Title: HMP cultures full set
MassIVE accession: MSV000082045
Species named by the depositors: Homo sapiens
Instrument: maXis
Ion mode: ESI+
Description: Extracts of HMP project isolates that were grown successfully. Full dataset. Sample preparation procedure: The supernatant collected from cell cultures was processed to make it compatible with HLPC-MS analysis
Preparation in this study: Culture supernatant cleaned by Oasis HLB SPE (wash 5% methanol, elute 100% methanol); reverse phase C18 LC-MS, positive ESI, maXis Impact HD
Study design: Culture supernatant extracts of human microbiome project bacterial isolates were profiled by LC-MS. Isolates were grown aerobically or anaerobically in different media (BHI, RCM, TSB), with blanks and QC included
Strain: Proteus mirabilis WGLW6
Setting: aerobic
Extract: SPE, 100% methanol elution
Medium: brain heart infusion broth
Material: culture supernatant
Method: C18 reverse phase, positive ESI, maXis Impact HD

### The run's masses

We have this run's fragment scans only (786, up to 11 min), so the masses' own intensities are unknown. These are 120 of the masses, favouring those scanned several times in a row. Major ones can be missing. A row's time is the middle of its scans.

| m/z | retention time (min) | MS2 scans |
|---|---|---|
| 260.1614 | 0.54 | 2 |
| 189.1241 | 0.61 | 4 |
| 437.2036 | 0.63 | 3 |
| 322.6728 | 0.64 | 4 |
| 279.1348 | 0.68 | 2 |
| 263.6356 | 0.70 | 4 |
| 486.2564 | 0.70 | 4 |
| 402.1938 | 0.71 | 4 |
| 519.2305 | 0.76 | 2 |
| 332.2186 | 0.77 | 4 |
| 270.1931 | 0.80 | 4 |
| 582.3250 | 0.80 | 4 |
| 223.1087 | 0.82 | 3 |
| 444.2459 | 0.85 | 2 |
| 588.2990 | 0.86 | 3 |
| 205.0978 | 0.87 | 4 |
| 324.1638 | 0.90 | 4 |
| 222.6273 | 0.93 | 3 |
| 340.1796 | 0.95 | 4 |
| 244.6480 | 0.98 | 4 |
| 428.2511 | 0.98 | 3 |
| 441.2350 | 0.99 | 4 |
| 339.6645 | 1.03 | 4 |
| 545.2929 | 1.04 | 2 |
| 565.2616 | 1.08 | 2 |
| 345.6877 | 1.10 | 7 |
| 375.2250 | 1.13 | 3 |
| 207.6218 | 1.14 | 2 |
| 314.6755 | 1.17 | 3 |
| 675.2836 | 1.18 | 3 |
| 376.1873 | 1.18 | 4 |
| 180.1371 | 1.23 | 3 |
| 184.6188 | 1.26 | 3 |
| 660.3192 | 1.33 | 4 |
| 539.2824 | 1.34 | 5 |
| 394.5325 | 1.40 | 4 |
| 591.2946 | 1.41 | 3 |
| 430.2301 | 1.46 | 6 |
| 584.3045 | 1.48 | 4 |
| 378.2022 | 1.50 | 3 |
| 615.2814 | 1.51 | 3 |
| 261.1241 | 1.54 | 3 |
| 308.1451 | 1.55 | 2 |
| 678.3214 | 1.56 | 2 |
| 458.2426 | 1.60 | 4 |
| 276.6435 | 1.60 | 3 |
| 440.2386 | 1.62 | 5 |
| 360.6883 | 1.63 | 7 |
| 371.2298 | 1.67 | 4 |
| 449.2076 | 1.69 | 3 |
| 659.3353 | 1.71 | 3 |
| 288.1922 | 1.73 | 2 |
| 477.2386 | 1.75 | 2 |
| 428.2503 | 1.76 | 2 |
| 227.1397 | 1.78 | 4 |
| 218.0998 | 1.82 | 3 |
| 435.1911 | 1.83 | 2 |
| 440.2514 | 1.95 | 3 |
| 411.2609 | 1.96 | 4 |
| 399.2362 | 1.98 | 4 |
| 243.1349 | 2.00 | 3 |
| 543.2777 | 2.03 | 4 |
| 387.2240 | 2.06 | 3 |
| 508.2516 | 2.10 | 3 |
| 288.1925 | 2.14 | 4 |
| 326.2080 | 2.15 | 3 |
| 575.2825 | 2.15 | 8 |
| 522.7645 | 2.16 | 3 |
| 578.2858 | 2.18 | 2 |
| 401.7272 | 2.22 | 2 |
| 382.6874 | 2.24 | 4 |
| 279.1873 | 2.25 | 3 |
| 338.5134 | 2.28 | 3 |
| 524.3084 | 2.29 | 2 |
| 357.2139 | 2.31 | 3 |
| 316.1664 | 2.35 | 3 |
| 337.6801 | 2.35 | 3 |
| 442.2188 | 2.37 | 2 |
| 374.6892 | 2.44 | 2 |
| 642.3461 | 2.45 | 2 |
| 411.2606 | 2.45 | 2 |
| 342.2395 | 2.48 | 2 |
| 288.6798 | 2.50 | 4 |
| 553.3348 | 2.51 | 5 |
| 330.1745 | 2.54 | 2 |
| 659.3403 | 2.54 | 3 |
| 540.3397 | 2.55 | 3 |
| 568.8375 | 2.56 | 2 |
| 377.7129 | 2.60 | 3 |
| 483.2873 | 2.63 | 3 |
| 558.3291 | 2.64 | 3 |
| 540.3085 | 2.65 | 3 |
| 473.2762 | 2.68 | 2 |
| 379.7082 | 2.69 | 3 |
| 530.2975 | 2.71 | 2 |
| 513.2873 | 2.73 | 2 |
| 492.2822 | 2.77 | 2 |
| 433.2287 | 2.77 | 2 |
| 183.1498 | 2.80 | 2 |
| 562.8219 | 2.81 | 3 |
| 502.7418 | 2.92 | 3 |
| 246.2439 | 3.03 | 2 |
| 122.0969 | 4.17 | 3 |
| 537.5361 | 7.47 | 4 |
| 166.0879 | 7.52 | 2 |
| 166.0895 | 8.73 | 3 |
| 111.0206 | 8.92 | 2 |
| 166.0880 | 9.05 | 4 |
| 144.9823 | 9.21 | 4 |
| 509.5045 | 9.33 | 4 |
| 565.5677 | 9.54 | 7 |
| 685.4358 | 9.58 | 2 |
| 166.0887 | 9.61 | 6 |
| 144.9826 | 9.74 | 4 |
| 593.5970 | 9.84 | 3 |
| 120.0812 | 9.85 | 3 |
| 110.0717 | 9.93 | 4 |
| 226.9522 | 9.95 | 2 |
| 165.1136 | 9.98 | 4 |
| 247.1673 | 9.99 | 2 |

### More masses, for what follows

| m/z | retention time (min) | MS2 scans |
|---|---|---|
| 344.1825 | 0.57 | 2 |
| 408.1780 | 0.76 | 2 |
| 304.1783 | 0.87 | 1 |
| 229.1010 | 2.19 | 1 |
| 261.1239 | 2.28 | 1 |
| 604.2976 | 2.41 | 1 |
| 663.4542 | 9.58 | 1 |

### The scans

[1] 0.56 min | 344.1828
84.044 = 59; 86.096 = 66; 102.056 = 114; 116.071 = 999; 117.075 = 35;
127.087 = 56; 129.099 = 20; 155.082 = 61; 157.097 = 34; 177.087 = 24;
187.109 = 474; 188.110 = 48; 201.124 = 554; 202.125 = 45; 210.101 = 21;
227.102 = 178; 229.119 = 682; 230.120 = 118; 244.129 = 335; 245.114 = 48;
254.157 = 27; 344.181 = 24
[M+H]+ of C15H25N3O6; a weak lead is Val-Glu-Pro, CC(C)C(N)C(=O)NC(CCC(=O)O)C(=O)N1CCCC1C(=O)O or something close to it. Confidence 0.62. Class: Carboxylic acids and derivatives.
Annotated peaks:
- 84.044 C4H6NO+
- 86.096 C5H12N+
- 102.056 C4H8NO2+
- 116.071 C5H10NO2+
- 127.087 C6H11N2O+
- 155.082 C7H11N2O2+
- 187.109 C11H13N3+•
- 201.124 C9H17N2O3+
- 227.102 C10H15N2O4+
- 229.119 C10H17N2O4+
- 244.129 C10H18N3O4+
- 245.114 C10H17N2O5+
- 344.181 C15H26N3O6+ precursor

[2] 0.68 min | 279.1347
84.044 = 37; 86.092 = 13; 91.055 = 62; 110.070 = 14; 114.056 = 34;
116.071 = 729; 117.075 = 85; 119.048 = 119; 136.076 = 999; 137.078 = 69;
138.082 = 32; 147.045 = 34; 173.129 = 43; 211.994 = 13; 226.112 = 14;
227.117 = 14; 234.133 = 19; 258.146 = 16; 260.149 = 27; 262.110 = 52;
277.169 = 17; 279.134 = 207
tyrosyl-proline, C14H18N2O4, [M+H]+, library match (level 2). SMILES NC(Cc1ccc(O)cc1)C(=O)N1CCCC1C(=O)O Regioisomers cannot be ruled out by MS2. Compound class: Organic acids and derivatives / Carboxylic acids and derivatives.
Annotated peaks:
- 84.044 C4H6NO+
- 91.055 C7H7+ benzyl/tropylium
- 114.056 C5H8NO2+
- 116.071 C5H10NO2+
- 119.048 C8H7O+
- 136.076 C8H10NO+ tyrosine immonium
- 147.045 C9H7O2+
- 279.134 C14H19N2O4+ precursor

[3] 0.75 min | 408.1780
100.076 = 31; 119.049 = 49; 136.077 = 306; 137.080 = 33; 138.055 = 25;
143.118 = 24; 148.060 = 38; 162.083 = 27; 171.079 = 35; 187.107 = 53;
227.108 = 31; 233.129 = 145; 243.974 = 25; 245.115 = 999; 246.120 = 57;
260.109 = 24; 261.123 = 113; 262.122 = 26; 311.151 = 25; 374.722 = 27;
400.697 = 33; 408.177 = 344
Likely Tyr-Pro-Glu, NC(Cc1ccc(O)cc1)C(=O)N1CCCC1C(=O)NC(CCC(=O)O)C(=O)O or a close isomer (C19H25N3O7, [M+H]+). Confidence 0.74. Class: Polypeptides.
Annotated peaks:
- 119.049 C8H7O+
- 187.107 C8H15N2O3+
- 233.129 C13H17N2O2+
- 261.123 C14H17N2O3+
- 408.177 C19H26N3O7+ precursor

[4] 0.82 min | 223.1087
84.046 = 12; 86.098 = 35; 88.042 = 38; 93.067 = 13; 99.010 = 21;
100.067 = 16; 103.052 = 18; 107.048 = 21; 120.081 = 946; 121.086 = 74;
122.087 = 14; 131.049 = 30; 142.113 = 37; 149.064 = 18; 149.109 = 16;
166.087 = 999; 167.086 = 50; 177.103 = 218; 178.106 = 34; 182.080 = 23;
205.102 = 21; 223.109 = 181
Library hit: Glycyl-L-phenylalanine; C11H14N2O3; [M+H]+; NCC(=O)NC(Cc1ccccc1)C(=O)O. Class: Organic acids and derivatives > Carboxylic acids and derivatives.
Annotated peaks:
- 120.081 C8H10N+ phenylalanine immonium
- 131.049 C9H7O+
- 177.103 C10H13N2O+
- 223.109 C11H15N2O3+ precursor

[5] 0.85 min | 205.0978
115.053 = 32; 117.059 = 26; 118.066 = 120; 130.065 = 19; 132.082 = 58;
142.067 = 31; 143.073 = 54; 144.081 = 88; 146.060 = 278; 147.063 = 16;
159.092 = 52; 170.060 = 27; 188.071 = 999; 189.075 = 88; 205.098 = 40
C11H12N2O2, seen as [M+H]+. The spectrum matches Tryptophan, NC(Cc1c[nH]c2ccccc12)C(=O)O (MSI level 2). The spectrum does not separate it from O=C(O)CNCc1c[nH]c2ccccc12. Belongs to Indoles and derivatives.
Annotated peaks:
- 115.053 C9H7+
- 118.066 C8H8N+
- 130.065 C9H8N+
- 144.081 C10H10N+
- 146.060 C9H8NO+
- 159.092 C10H11N2+
- 170.060 C11H8NO+
- 188.071 C11H10NO2+
- 205.098 C11H13N2O2+ precursor

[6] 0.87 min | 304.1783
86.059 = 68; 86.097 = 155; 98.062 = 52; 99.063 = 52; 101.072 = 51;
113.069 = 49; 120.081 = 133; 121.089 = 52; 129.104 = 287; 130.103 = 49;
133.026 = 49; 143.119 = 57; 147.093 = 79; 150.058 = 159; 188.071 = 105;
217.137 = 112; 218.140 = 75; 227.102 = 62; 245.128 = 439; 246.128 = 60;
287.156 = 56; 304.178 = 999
[M+H]+ of C15H21N5O2; a weak lead is N=C(N)NCCCC1NC(=O)C(Cc2ccccc2)NC1=O or something close to it. This scan alone may not settle the call. Confidence 0.64.
Annotated peaks:
- 86.059 C4H8NO+
- 86.097 C5H12N+
- 120.081 C8H10N+
- 121.089 C8H11N+•
- 188.071 C11H10NO2+
- 218.140 C11H16N5+
- 245.128 C14H17N2O2+
- 304.178 C15H22N5O2+ precursor

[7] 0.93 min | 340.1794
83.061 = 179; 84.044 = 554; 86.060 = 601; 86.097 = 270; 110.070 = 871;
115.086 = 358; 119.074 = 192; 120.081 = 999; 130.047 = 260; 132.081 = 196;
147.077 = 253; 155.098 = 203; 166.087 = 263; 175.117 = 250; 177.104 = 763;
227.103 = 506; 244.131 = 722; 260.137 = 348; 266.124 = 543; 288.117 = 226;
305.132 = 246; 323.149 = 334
[M+H]+ of C18H21N5O2; a weak lead is Alogliptin, Cn1c(=O)cc(N2CCCC(N)C2)n(Cc2ccccc2C#N)c1=O or something close to it. This scan alone may not settle the call. Confidence 0.64.
Annotated peaks:
- 83.061 C4H7N2+
- 84.044 C4H6NO+
- 86.060 C4H8NO+
- 86.097 C5H12N+
- 110.070 C5H8N3+
- 115.086 C5H11N2O+
- 120.081 C8H10N+
- 132.081 C9H10N+
- 166.087 C9H12NO2+
- 175.117 C6H15N4O2+
- 227.103 C13H13N3O+•
- 244.131 C15H18NO2+
- 260.137 C14H18N3O2+
- 323.149 C18H19N4O2+
Possible structures for C18H21N5O2 [M+H]+ (probability):
- Alogliptin, Cn1c(=O)cc(N2CCCC(N)C2)n(Cc2ccccc2C#N)c1=O (0.36)
- something else (0.64)

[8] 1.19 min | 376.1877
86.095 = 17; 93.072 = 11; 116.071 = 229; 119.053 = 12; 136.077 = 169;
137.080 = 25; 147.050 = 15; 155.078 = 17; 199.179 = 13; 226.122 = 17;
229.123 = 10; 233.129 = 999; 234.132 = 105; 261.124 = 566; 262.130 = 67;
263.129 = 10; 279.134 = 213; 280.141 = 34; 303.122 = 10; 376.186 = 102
Likely Pro-Tyr-Pro, O=C(NC(Cc1ccc(O)cc1)C(=O)N1CCCC1C(=O)O)C1CCCN1 or a close isomer (C19H25N3O5, [M+H]+). Confidence 0.74.
Annotated peaks:
- 116.071 C5H10NO2+
- 233.129 C13H17N2O2+
- 261.124 C14H17N2O3+
- 279.134 C14H19N2O4+
- 376.186 C19H26N3O5+ precursor

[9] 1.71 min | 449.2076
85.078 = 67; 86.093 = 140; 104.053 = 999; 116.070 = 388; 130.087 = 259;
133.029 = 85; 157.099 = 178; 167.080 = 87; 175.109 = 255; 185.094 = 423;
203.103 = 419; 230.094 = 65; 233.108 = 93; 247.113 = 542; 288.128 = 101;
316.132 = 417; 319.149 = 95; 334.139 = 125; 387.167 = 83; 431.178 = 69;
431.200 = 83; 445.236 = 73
Likely CSCCC(NC(=O)C(NC(=O)C(N)C(C)O)C(C)O)C(=O)N1CCCC1C(=O)O or a close isomer (C18H32N4O7S, [M+H]+). Confidence 0.75. Class: Carboxylic acids and derivatives.
Annotated peaks:
- 104.053 C4H10NS+
- 116.070 C5H10NO2+
- 130.087 C6H12NO2+
- 167.080 C8H11N2O2+
- 175.109 C10H13N3+•
- 203.103 C8H15N2O4+
- 247.113 C15H19OS+
- 288.128 C16H20N2OS+•
- 316.132 C13H22N3O4S+
- 334.139 C16H20N3O5+
- 387.167 C16H27N4O5S+

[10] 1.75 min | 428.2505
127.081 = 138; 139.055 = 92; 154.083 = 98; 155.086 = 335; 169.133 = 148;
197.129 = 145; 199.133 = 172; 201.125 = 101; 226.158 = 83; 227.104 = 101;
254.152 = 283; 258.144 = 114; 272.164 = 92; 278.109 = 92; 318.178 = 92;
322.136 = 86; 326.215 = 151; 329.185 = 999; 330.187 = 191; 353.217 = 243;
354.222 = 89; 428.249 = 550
Likely CC(C)C(N)C(=O)N1CCCC1C(=O)NCC(=O)NC(C(=O)NCC(=O)O)C(C)C or a close isomer (C19H33N5O6, [M+H]+). Confidence 0.71.
Annotated peaks:
- 154.083 C3H12N3O4+
- 155.086 C12H11+
- 169.133 C9H17N2O+
- 197.129 C10H17N2O2+
- 199.133 C11H19O3+
- 226.158 C16H20N+
- 227.104 C13H13N3O+•
- 254.152 C17H20NO+
- 258.144 C11H20N3O4+
- 272.164 C17H22NO2+
- 278.109 C8H16N5O6+
- 353.217 C17H29N4O4+
- 428.249 C19H34N5O6+ precursor

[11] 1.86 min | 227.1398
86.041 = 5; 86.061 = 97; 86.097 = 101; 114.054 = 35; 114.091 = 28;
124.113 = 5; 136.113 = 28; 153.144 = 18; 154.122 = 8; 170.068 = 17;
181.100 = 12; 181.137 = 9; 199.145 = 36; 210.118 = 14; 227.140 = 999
[M+H]+, C11H18N2O3, CC(C)CC1NC(=O)C2CC(O)CN2C1=O, cyclo(L-Leu-L-4-Hyp) [level 2] Stereochemistry is not determined. Belongs to Organic acids and derivatives / Carboxylic acids and derivatives.
Annotated peaks:
- 86.061 C4H8NO+
- 86.097 C5H12N+
- 114.054 C5H8NO2+
- 114.091 C6H12NO+
- 227.140 C11H19N2O3+ precursor

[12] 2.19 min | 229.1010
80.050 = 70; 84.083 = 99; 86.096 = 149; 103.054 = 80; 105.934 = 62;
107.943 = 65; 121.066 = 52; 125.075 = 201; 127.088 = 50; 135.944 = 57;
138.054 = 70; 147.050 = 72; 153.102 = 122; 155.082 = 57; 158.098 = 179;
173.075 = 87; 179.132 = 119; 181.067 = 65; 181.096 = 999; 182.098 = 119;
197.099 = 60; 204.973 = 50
[M+H]+ of C10H16N2O2S; a weak lead is cyclo(methionylpropyl), CSCCC1NC(=O)C2CCCN2C1=O or something close to it. Confidence 0.58. Class: Carboxylic acids and derivatives. This scan alone may not settle the call.
Annotated peaks:
- 80.050 C5H6N+
- 86.096 C5H12N+
- 103.054 C8H7+
- 138.054 C7H8NO2+
- 153.102 C8H13N2O+
- 155.082 C7H11N2O2+
- 181.096 C9H13N2O2+

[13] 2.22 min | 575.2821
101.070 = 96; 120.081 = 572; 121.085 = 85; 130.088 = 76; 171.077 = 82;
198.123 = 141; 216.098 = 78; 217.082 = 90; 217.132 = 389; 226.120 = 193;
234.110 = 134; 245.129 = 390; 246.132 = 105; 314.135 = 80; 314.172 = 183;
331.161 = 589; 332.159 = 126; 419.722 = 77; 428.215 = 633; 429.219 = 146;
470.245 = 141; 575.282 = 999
Likely NC(=O)CCC(NC(=O)C1CCCN1C(=O)C1CCCN1C(=O)C(N)Cc1ccccc1)C(=O)NC(CO)C(=O)O or a close isomer (C27H38N6O8, [M+H]+). Confidence 0.74. Class: Polypeptides.
Annotated peaks:
- 101.070 C4H9N2O+
- 120.081 C8H10N+
- 171.077 C10H9N3+•
- 198.123 C9H16N3O2+
- 216.098 C8H14N3O4+
- 217.132 C13H17N2O+
- 245.129 C14H17N2O2+
- 331.161 C13H23N4O6+
- 332.159 C17H22N3O4+
- 470.245 C22H36N3O8+
- 575.282 C27H39N6O8+ precursor

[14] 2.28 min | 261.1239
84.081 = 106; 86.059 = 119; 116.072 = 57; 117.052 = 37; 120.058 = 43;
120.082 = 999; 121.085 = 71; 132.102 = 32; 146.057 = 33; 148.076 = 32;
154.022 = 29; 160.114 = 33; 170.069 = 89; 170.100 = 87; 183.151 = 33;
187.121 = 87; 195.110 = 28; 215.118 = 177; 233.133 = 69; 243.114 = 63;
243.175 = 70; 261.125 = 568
Likely cyclo(-L-Phe-D-6-Hyp), O=C1C(Cc2ccccc2)N=C(O)C2(O)CCCN12 or a close isomer (C14H16N2O3, [M+H]+). Confidence 0.71. Class: Carboxylic acids and derivatives.
Annotated peaks:
- 84.081 C5H10N+
- 86.059 C4H8NO+
- 120.082 C8H10N+
- 187.121 C12H15N2+
- 215.118 C13H15N2O+
- 261.125 C14H17N2O3+ precursor

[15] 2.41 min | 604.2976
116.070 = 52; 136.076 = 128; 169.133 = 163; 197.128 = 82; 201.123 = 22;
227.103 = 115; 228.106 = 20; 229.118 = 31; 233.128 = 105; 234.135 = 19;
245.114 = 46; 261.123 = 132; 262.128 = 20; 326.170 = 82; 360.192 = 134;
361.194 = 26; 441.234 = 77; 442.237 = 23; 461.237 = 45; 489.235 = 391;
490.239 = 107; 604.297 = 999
Likely beta-casochemotide-1, CC(C)C(NC(=O)C1CCCN1C(=O)C(N)Cc1ccc(O)cc1)C(=O)NC(CCC(=O)O)C(=O)N1CCCC1C(=O)O or a close isomer (C29H41N5O9, [M+H]+). Confidence 0.76. Class: Polypeptides.
Annotated peaks:
- 116.070 C5H10NO2+
- 136.076 C8H10NO+
- 169.133 C9H17N2O+
- 197.128 C10H17N2O2+
- 201.123 C9H17N2O3+
- 227.103 C10H15N2O4+
- 229.118 C10H17N2O4+
- 233.128 C13H17N2O2+
- 234.135 C11H16N5O+
- 261.123 C14H17N2O3+
- 326.170 C15H24N3O5+
- 461.237 C23H33N4O6+
- 489.235 C24H33N4O7+
- 604.297 C29H42N5O9+ precursor

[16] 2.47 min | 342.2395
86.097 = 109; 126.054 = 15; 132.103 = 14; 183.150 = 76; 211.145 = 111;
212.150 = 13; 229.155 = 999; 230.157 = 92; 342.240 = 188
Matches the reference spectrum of diprotin A. Formula C17H31N3O4, ion [M+H]+, structure CCC(C)C(N)C(=O)N1CCCC1C(=O)NC(C(=O)O)C(C)CC. Regioisomers cannot be ruled out by MS2. Compound class: Organic acids and derivatives > Carboxylic acids and derivatives.
Annotated peaks:
- 86.097 C5H12N+
- 126.054 C6H8NO2+
- 132.103 C6H14NO2+
- 183.150 C10H19N2O+
- 211.145 C11H19N2O2+
- 229.155 C11H21N2O3+
- 342.240 C17H32N3O4+ precursor

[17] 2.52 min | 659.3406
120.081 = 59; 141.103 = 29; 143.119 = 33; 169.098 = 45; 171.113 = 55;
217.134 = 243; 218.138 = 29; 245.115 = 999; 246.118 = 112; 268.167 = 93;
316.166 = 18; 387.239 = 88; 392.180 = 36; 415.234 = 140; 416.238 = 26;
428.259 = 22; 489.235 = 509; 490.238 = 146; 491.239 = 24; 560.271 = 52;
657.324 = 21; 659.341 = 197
Likely CC(NC(=O)C(N)C(C)C)C(=O)N1CCCC1C(=O)NC(Cc1ccccc1)C(=O)N1CCCC1C(=O)NC(CCC(=O)O)C(=O)O or a close isomer (C32H46N6O9, [M+H]+). Confidence 0.79. Class: Carboxylic acids and derivatives.
Annotated peaks:
- 120.081 C8H10N+
- 169.098 C8H13N2O2+
- 171.113 C8H15N2O2+
- 217.134 C13H17N2O+
- 245.115 C11H13N6O+
- 560.271 C27H38N5O8+
- 659.341 C32H47N6O9+ precursor

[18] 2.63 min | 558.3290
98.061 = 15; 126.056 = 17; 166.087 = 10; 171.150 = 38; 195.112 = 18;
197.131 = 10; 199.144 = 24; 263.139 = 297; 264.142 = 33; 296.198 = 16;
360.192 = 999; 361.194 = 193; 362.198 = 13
Likely CC(C)C(N)C(=O)NC(C(=O)N1CCCC1C(=O)N1CCCC1C(=O)NC(Cc1ccccc1)C(=O)O)C(C)C or a close isomer (C29H43N5O6, [M+H]+). Confidence 0.78. Class: Polypeptides.
Annotated peaks:
- 263.139 C14H19N2O3+
- 360.192 C19H26N3O4+

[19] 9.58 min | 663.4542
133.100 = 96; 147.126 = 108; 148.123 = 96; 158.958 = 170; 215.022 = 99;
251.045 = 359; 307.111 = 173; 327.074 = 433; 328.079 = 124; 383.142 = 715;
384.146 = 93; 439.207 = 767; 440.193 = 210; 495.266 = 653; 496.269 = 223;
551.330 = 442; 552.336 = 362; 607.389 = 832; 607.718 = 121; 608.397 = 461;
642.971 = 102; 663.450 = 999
[M+H]+ of C42H63O4P, probably Tris(2,4-di-tert-butylphenyl)phosphate, CC(C)(C)c1ccc(OP(=O)(Oc2ccc(C(C)(C)C)cc2C(C)(C)C)Oc2ccc(C(C)(C)C)cc2C(C)(C)C)c(C(C)(C)C)c1. Confidence 0.78. Class: Organic phosphoric acids and derivatives.
Annotated peaks:
- 251.045 C12H12O4P+
- 307.111 C23H15O+
- 383.142 C22H24O4P+
- 495.266 C30H40O4P+
- 551.330 C34H48O4P+
- 552.336 C34H49O4P+•
- 607.389 C38H56O4P+
- 608.397 C38H57O4P+•
- 663.450 C42H64O4P+ precursor
Possible structures for C42H63O4P [M+H]+ (probability):
- Tris(2,4-di-tert-butylphenyl)phosphate, CC(C)(C)c1ccc(OP(=O)(Oc2ccc(C(C)(C)C)cc2C(C)(C)C)Oc2ccc(C(C)(C)C)cc2C(C)(C)C)c(C(C)(C)C)c1 (0.78)
- something else (0.22)

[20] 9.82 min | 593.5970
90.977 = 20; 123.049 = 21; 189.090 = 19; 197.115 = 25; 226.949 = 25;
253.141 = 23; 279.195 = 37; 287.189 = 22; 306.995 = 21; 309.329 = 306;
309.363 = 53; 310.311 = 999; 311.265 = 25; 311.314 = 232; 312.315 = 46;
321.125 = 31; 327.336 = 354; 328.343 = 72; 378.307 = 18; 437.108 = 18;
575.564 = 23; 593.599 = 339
Likely CCCCCCCCCCCCCCCCCC(=O)NCCNC(=O)CCCCCCCCCCCCCCCCC or a close isomer (C38H76N2O2, [M+H]+). Confidence 0.74. Class: Fatty Acyls.
Annotated peaks:
- 310.311 C20H40NO+
- 327.336 C20H43N2O+
- 593.599 C38H77N2O2+ precursor

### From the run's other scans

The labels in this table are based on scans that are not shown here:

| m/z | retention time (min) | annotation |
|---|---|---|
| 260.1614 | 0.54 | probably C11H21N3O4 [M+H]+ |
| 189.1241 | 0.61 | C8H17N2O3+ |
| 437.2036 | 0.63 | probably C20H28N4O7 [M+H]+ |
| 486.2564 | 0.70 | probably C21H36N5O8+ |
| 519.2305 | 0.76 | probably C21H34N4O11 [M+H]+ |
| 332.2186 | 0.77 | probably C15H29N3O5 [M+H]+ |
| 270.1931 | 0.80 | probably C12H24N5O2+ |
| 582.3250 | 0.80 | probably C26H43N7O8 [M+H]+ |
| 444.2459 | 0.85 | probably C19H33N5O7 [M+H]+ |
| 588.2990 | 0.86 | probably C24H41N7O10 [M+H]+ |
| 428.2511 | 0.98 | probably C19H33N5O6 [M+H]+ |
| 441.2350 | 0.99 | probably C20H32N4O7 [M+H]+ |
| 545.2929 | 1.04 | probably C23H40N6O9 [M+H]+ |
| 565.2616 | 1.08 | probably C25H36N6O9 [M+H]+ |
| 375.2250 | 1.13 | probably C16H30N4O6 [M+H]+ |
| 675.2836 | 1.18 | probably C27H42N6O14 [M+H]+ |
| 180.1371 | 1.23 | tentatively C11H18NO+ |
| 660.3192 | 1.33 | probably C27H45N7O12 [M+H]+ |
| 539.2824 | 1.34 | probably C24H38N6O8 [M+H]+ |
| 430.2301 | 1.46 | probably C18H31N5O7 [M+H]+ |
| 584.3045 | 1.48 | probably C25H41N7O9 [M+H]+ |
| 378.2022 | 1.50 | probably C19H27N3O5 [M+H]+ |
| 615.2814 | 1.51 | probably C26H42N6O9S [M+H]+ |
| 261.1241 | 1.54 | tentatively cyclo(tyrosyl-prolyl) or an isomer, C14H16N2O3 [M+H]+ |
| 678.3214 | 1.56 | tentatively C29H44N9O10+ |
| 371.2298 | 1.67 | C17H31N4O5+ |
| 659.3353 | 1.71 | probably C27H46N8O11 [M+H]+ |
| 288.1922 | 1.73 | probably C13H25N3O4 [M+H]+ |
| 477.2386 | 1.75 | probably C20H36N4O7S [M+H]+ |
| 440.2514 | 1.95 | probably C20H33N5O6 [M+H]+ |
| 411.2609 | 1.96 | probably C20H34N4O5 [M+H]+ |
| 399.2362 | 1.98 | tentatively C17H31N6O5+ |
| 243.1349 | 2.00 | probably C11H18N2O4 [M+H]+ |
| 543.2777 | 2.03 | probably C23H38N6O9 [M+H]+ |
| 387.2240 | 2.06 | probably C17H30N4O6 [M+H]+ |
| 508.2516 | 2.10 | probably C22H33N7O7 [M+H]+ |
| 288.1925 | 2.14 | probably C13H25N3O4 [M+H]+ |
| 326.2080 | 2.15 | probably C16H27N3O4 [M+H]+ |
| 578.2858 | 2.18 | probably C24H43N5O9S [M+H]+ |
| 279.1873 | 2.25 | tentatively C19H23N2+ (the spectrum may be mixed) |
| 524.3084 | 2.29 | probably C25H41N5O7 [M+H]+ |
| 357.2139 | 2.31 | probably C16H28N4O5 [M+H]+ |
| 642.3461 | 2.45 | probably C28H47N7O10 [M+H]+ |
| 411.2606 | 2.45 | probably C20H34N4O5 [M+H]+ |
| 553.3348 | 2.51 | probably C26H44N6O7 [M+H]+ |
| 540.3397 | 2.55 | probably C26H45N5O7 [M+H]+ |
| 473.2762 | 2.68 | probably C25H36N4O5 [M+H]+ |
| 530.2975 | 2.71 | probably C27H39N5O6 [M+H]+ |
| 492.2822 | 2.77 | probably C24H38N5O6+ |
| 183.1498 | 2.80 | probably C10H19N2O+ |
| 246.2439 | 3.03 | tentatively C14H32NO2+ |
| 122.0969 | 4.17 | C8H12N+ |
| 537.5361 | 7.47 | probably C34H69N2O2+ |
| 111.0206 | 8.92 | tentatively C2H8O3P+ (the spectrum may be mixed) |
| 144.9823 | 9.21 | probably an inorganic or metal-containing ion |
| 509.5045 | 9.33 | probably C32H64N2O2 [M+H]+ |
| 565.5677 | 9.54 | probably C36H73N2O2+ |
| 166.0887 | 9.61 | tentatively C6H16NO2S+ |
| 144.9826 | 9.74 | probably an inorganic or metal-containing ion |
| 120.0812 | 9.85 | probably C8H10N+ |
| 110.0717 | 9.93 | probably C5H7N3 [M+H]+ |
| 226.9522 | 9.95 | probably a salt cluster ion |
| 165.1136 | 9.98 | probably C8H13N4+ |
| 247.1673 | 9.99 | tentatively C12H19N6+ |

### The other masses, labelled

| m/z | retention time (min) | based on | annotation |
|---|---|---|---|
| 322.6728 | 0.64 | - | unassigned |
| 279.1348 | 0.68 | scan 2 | putatively tyrosyl-proline, C14H18N2O4 [M+H]+ |
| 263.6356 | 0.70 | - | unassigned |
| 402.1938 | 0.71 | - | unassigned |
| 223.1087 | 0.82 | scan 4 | putatively Glycyl-L-phenylalanine, C11H14N2O3 [M+H]+ |
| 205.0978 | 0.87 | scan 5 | putatively Tryptophan or an isomer, C11H12N2O2 [M+H]+ |
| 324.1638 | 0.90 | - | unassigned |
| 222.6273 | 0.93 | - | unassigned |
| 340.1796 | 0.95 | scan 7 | tentatively Alogliptin or an isomer, C18H21N5O2 [M+H]+ |
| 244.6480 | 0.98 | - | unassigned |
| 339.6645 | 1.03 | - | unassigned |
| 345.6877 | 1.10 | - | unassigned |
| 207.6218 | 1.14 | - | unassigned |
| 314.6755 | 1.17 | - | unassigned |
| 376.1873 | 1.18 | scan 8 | likely Pro-Tyr-Pro or an isomer, C19H25N3O5 [M+H]+ |
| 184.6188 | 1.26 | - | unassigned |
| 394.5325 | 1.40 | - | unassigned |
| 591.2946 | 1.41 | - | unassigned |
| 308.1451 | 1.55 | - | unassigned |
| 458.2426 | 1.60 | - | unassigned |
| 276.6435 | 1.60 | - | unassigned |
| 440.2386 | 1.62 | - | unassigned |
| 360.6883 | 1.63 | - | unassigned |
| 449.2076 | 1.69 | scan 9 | likely CSCCC(NC(=O)C(NC(=O)C(N)C(C)O)C(C)O)C(=O)N1CCCC1C(=O)O or an isomer, C18H32N4O7S [M+H]+ |
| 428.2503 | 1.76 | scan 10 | likely CC(C)C(N)C(=O)N1CCCC1C(=O)NCC(=O)NC(C(=O)NCC(=O)O)C(C)C or an isomer, C19H33N5O6 [M+H]+ |
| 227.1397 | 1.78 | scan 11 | putatively cyclo(L-Leu-L-4-Hyp) or an isomer, C11H18N2O3 [M+H]+ |
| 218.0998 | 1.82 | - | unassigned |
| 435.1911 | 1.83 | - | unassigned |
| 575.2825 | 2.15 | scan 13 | likely NC(=O)CCC(NC(=O)C1CCCN1C(=O)C1CCCN1C(=O)C(N)Cc1ccccc1)C(=O)NC(CO)C(=O)O or an isomer, C27H38N6O8 [M+H]+ |
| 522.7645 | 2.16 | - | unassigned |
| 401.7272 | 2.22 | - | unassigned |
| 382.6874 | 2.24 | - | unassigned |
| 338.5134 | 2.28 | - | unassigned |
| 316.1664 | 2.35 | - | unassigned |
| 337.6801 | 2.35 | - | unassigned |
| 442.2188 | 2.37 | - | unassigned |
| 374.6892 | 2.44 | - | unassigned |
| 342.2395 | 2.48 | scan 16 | putatively diprotin A or an isomer, C17H31N3O4 [M+H]+ |
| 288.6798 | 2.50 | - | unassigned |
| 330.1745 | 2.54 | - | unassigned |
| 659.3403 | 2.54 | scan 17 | likely CC(NC(=O)C(N)C(C)C)C(=O)N1CCCC1C(=O)NC(Cc1ccccc1)C(=O)N1CCCC1C(=O)NC(CCC(=O)O)C(=O)O or an isomer, C32H46N6O9 [M+H]+ |
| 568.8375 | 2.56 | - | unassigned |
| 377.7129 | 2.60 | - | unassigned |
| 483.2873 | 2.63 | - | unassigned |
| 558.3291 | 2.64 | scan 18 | likely CC(C)C(N)C(=O)NC(C(=O)N1CCCC1C(=O)N1CCCC1C(=O)NC(Cc1ccccc1)C(=O)O)C(C)C or an isomer, C29H43N5O6 [M+H]+ |
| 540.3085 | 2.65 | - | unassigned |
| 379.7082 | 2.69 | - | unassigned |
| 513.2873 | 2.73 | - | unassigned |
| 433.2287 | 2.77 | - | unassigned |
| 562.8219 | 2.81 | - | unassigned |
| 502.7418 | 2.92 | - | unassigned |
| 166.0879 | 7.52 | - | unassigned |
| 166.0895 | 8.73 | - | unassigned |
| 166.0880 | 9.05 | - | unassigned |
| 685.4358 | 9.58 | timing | probably [M+Na]+ of the molecule that gives 663.4542 (likely Tris(2,4-di-tert-butylphenyl)phosphate), usually a lab contaminant |
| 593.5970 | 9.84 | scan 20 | likely CCCCCCCCCCCCCCCCCC(=O)NCCNC(=O)CCCCCCCCCCCCCCCCC or an isomer, C38H76N2O2 [M+H]+, usually a lab contaminant |
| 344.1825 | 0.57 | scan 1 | tentatively Val-Glu-Pro or an isomer, C15H25N3O6 [M+H]+ |
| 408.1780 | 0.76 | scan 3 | likely Tyr-Pro-Glu or an isomer, C19H25N3O7 [M+H]+ |
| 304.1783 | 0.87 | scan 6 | tentatively N=C(N)NCCCC1NC(=O)C(Cc2ccccc2)NC1=O or an isomer, C15H21N5O2 [M+H]+ |
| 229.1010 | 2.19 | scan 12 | tentatively cyclo(methionylpropyl) or an isomer, C10H16N2O2S [M+H]+ |
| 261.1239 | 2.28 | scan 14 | likely cyclo(-L-Phe-D-6-Hyp) or an isomer, C14H16N2O3 [M+H]+ |
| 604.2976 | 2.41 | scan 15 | likely beta-casochemotide-1 or an isomer, C29H41N5O9 [M+H]+ |
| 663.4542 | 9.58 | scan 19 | likely Tris(2,4-di-tert-butylphenyl)phosphate, C42H63O4P [M+H]+, usually a lab contaminant |

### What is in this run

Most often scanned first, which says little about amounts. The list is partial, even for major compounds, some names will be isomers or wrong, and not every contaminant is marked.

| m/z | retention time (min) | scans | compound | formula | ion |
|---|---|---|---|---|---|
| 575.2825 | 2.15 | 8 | likely NC(=O)CCC(NC(=O)C1CCCN1C(=O)C1CCCN1C(=O)C(N)Cc1ccccc1)C(=O)NC(CO)C(=O)O or an isomer | C27H38N6O8 | [M+H]+ |
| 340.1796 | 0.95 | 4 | tentatively Alogliptin or an isomer | C18H21N5O2 | [M+H]+ |
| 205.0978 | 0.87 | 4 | putatively Tryptophan or an isomer | C11H12N2O2 | [M+H]+ |
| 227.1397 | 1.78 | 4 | putatively cyclo(L-Leu-L-4-Hyp) or an isomer | C11H18N2O3 | [M+H]+ |
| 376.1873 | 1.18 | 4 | likely Pro-Tyr-Pro or an isomer | C19H25N3O5 | [M+H]+ |
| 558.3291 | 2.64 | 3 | likely CC(C)C(N)C(=O)NC(C(=O)N1CCCC1C(=O)N1CCCC1C(=O)NC(Cc1ccccc1)C(=O)O)C(C)C or an isomer | C29H43N5O6 | [M+H]+ |
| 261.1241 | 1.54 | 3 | tentatively cyclo(tyrosyl-prolyl) or an isomer | C14H16N2O3 | [M+H]+ |
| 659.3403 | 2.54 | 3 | likely CC(NC(=O)C(N)C(C)C)C(=O)N1CCCC1C(=O)NC(Cc1ccccc1)C(=O)N1CCCC1C(=O)NC(CCC(=O)O)C(=O)O or an isomer | C32H46N6O9 | [M+H]+ |
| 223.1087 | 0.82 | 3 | putatively Glycyl-L-phenylalanine | C11H14N2O3 | [M+H]+ |
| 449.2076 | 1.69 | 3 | likely CSCCC(NC(=O)C(NC(=O)C(N)C(C)O)C(C)O)C(=O)N1CCCC1C(=O)O or an isomer | C18H32N4O7S | [M+H]+ |
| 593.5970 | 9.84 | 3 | likely CCCCCCCCCCCCCCCCCC(=O)NCCNC(=O)CCCCCCCCCCCCCCCCC or an isomer, usually a lab contaminant | C38H76N2O2 | [M+H]+ |
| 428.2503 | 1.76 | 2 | likely CC(C)C(N)C(=O)N1CCCC1C(=O)NCC(=O)NC(C(=O)NCC(=O)O)C(C)C or an isomer | C19H33N5O6 | [M+H]+ |
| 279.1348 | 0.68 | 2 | putatively tyrosyl-proline | C14H18N2O4 | [M+H]+ |
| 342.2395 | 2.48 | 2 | putatively diprotin A or an isomer | C17H31N3O4 | [M+H]+ |
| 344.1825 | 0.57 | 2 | tentatively Val-Glu-Pro or an isomer | C15H25N3O6 | [M+H]+ |
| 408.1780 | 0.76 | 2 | likely Tyr-Pro-Glu or an isomer | C19H25N3O7 | [M+H]+ |
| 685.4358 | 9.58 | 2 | likely Tris(2,4-di-tert-butylphenyl)phosphate, usually a lab contaminant | C42H63O4P | probably [M+Na]+ |
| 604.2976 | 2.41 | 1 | likely beta-casochemotide-1 or an isomer | C29H41N5O9 | [M+H]+ |
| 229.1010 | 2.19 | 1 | tentatively cyclo(methionylpropyl) or an isomer | C10H16N2O2S | [M+H]+ |
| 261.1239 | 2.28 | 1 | likely cyclo(-L-Phe-D-6-Hyp) or an isomer | C14H16N2O3 | [M+H]+ |
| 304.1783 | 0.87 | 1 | tentatively N=C(N)NCCCC1NC(=O)C(Cc2ccccc2)NC1=O or an isomer | C15H21N5O2 | [M+H]+ |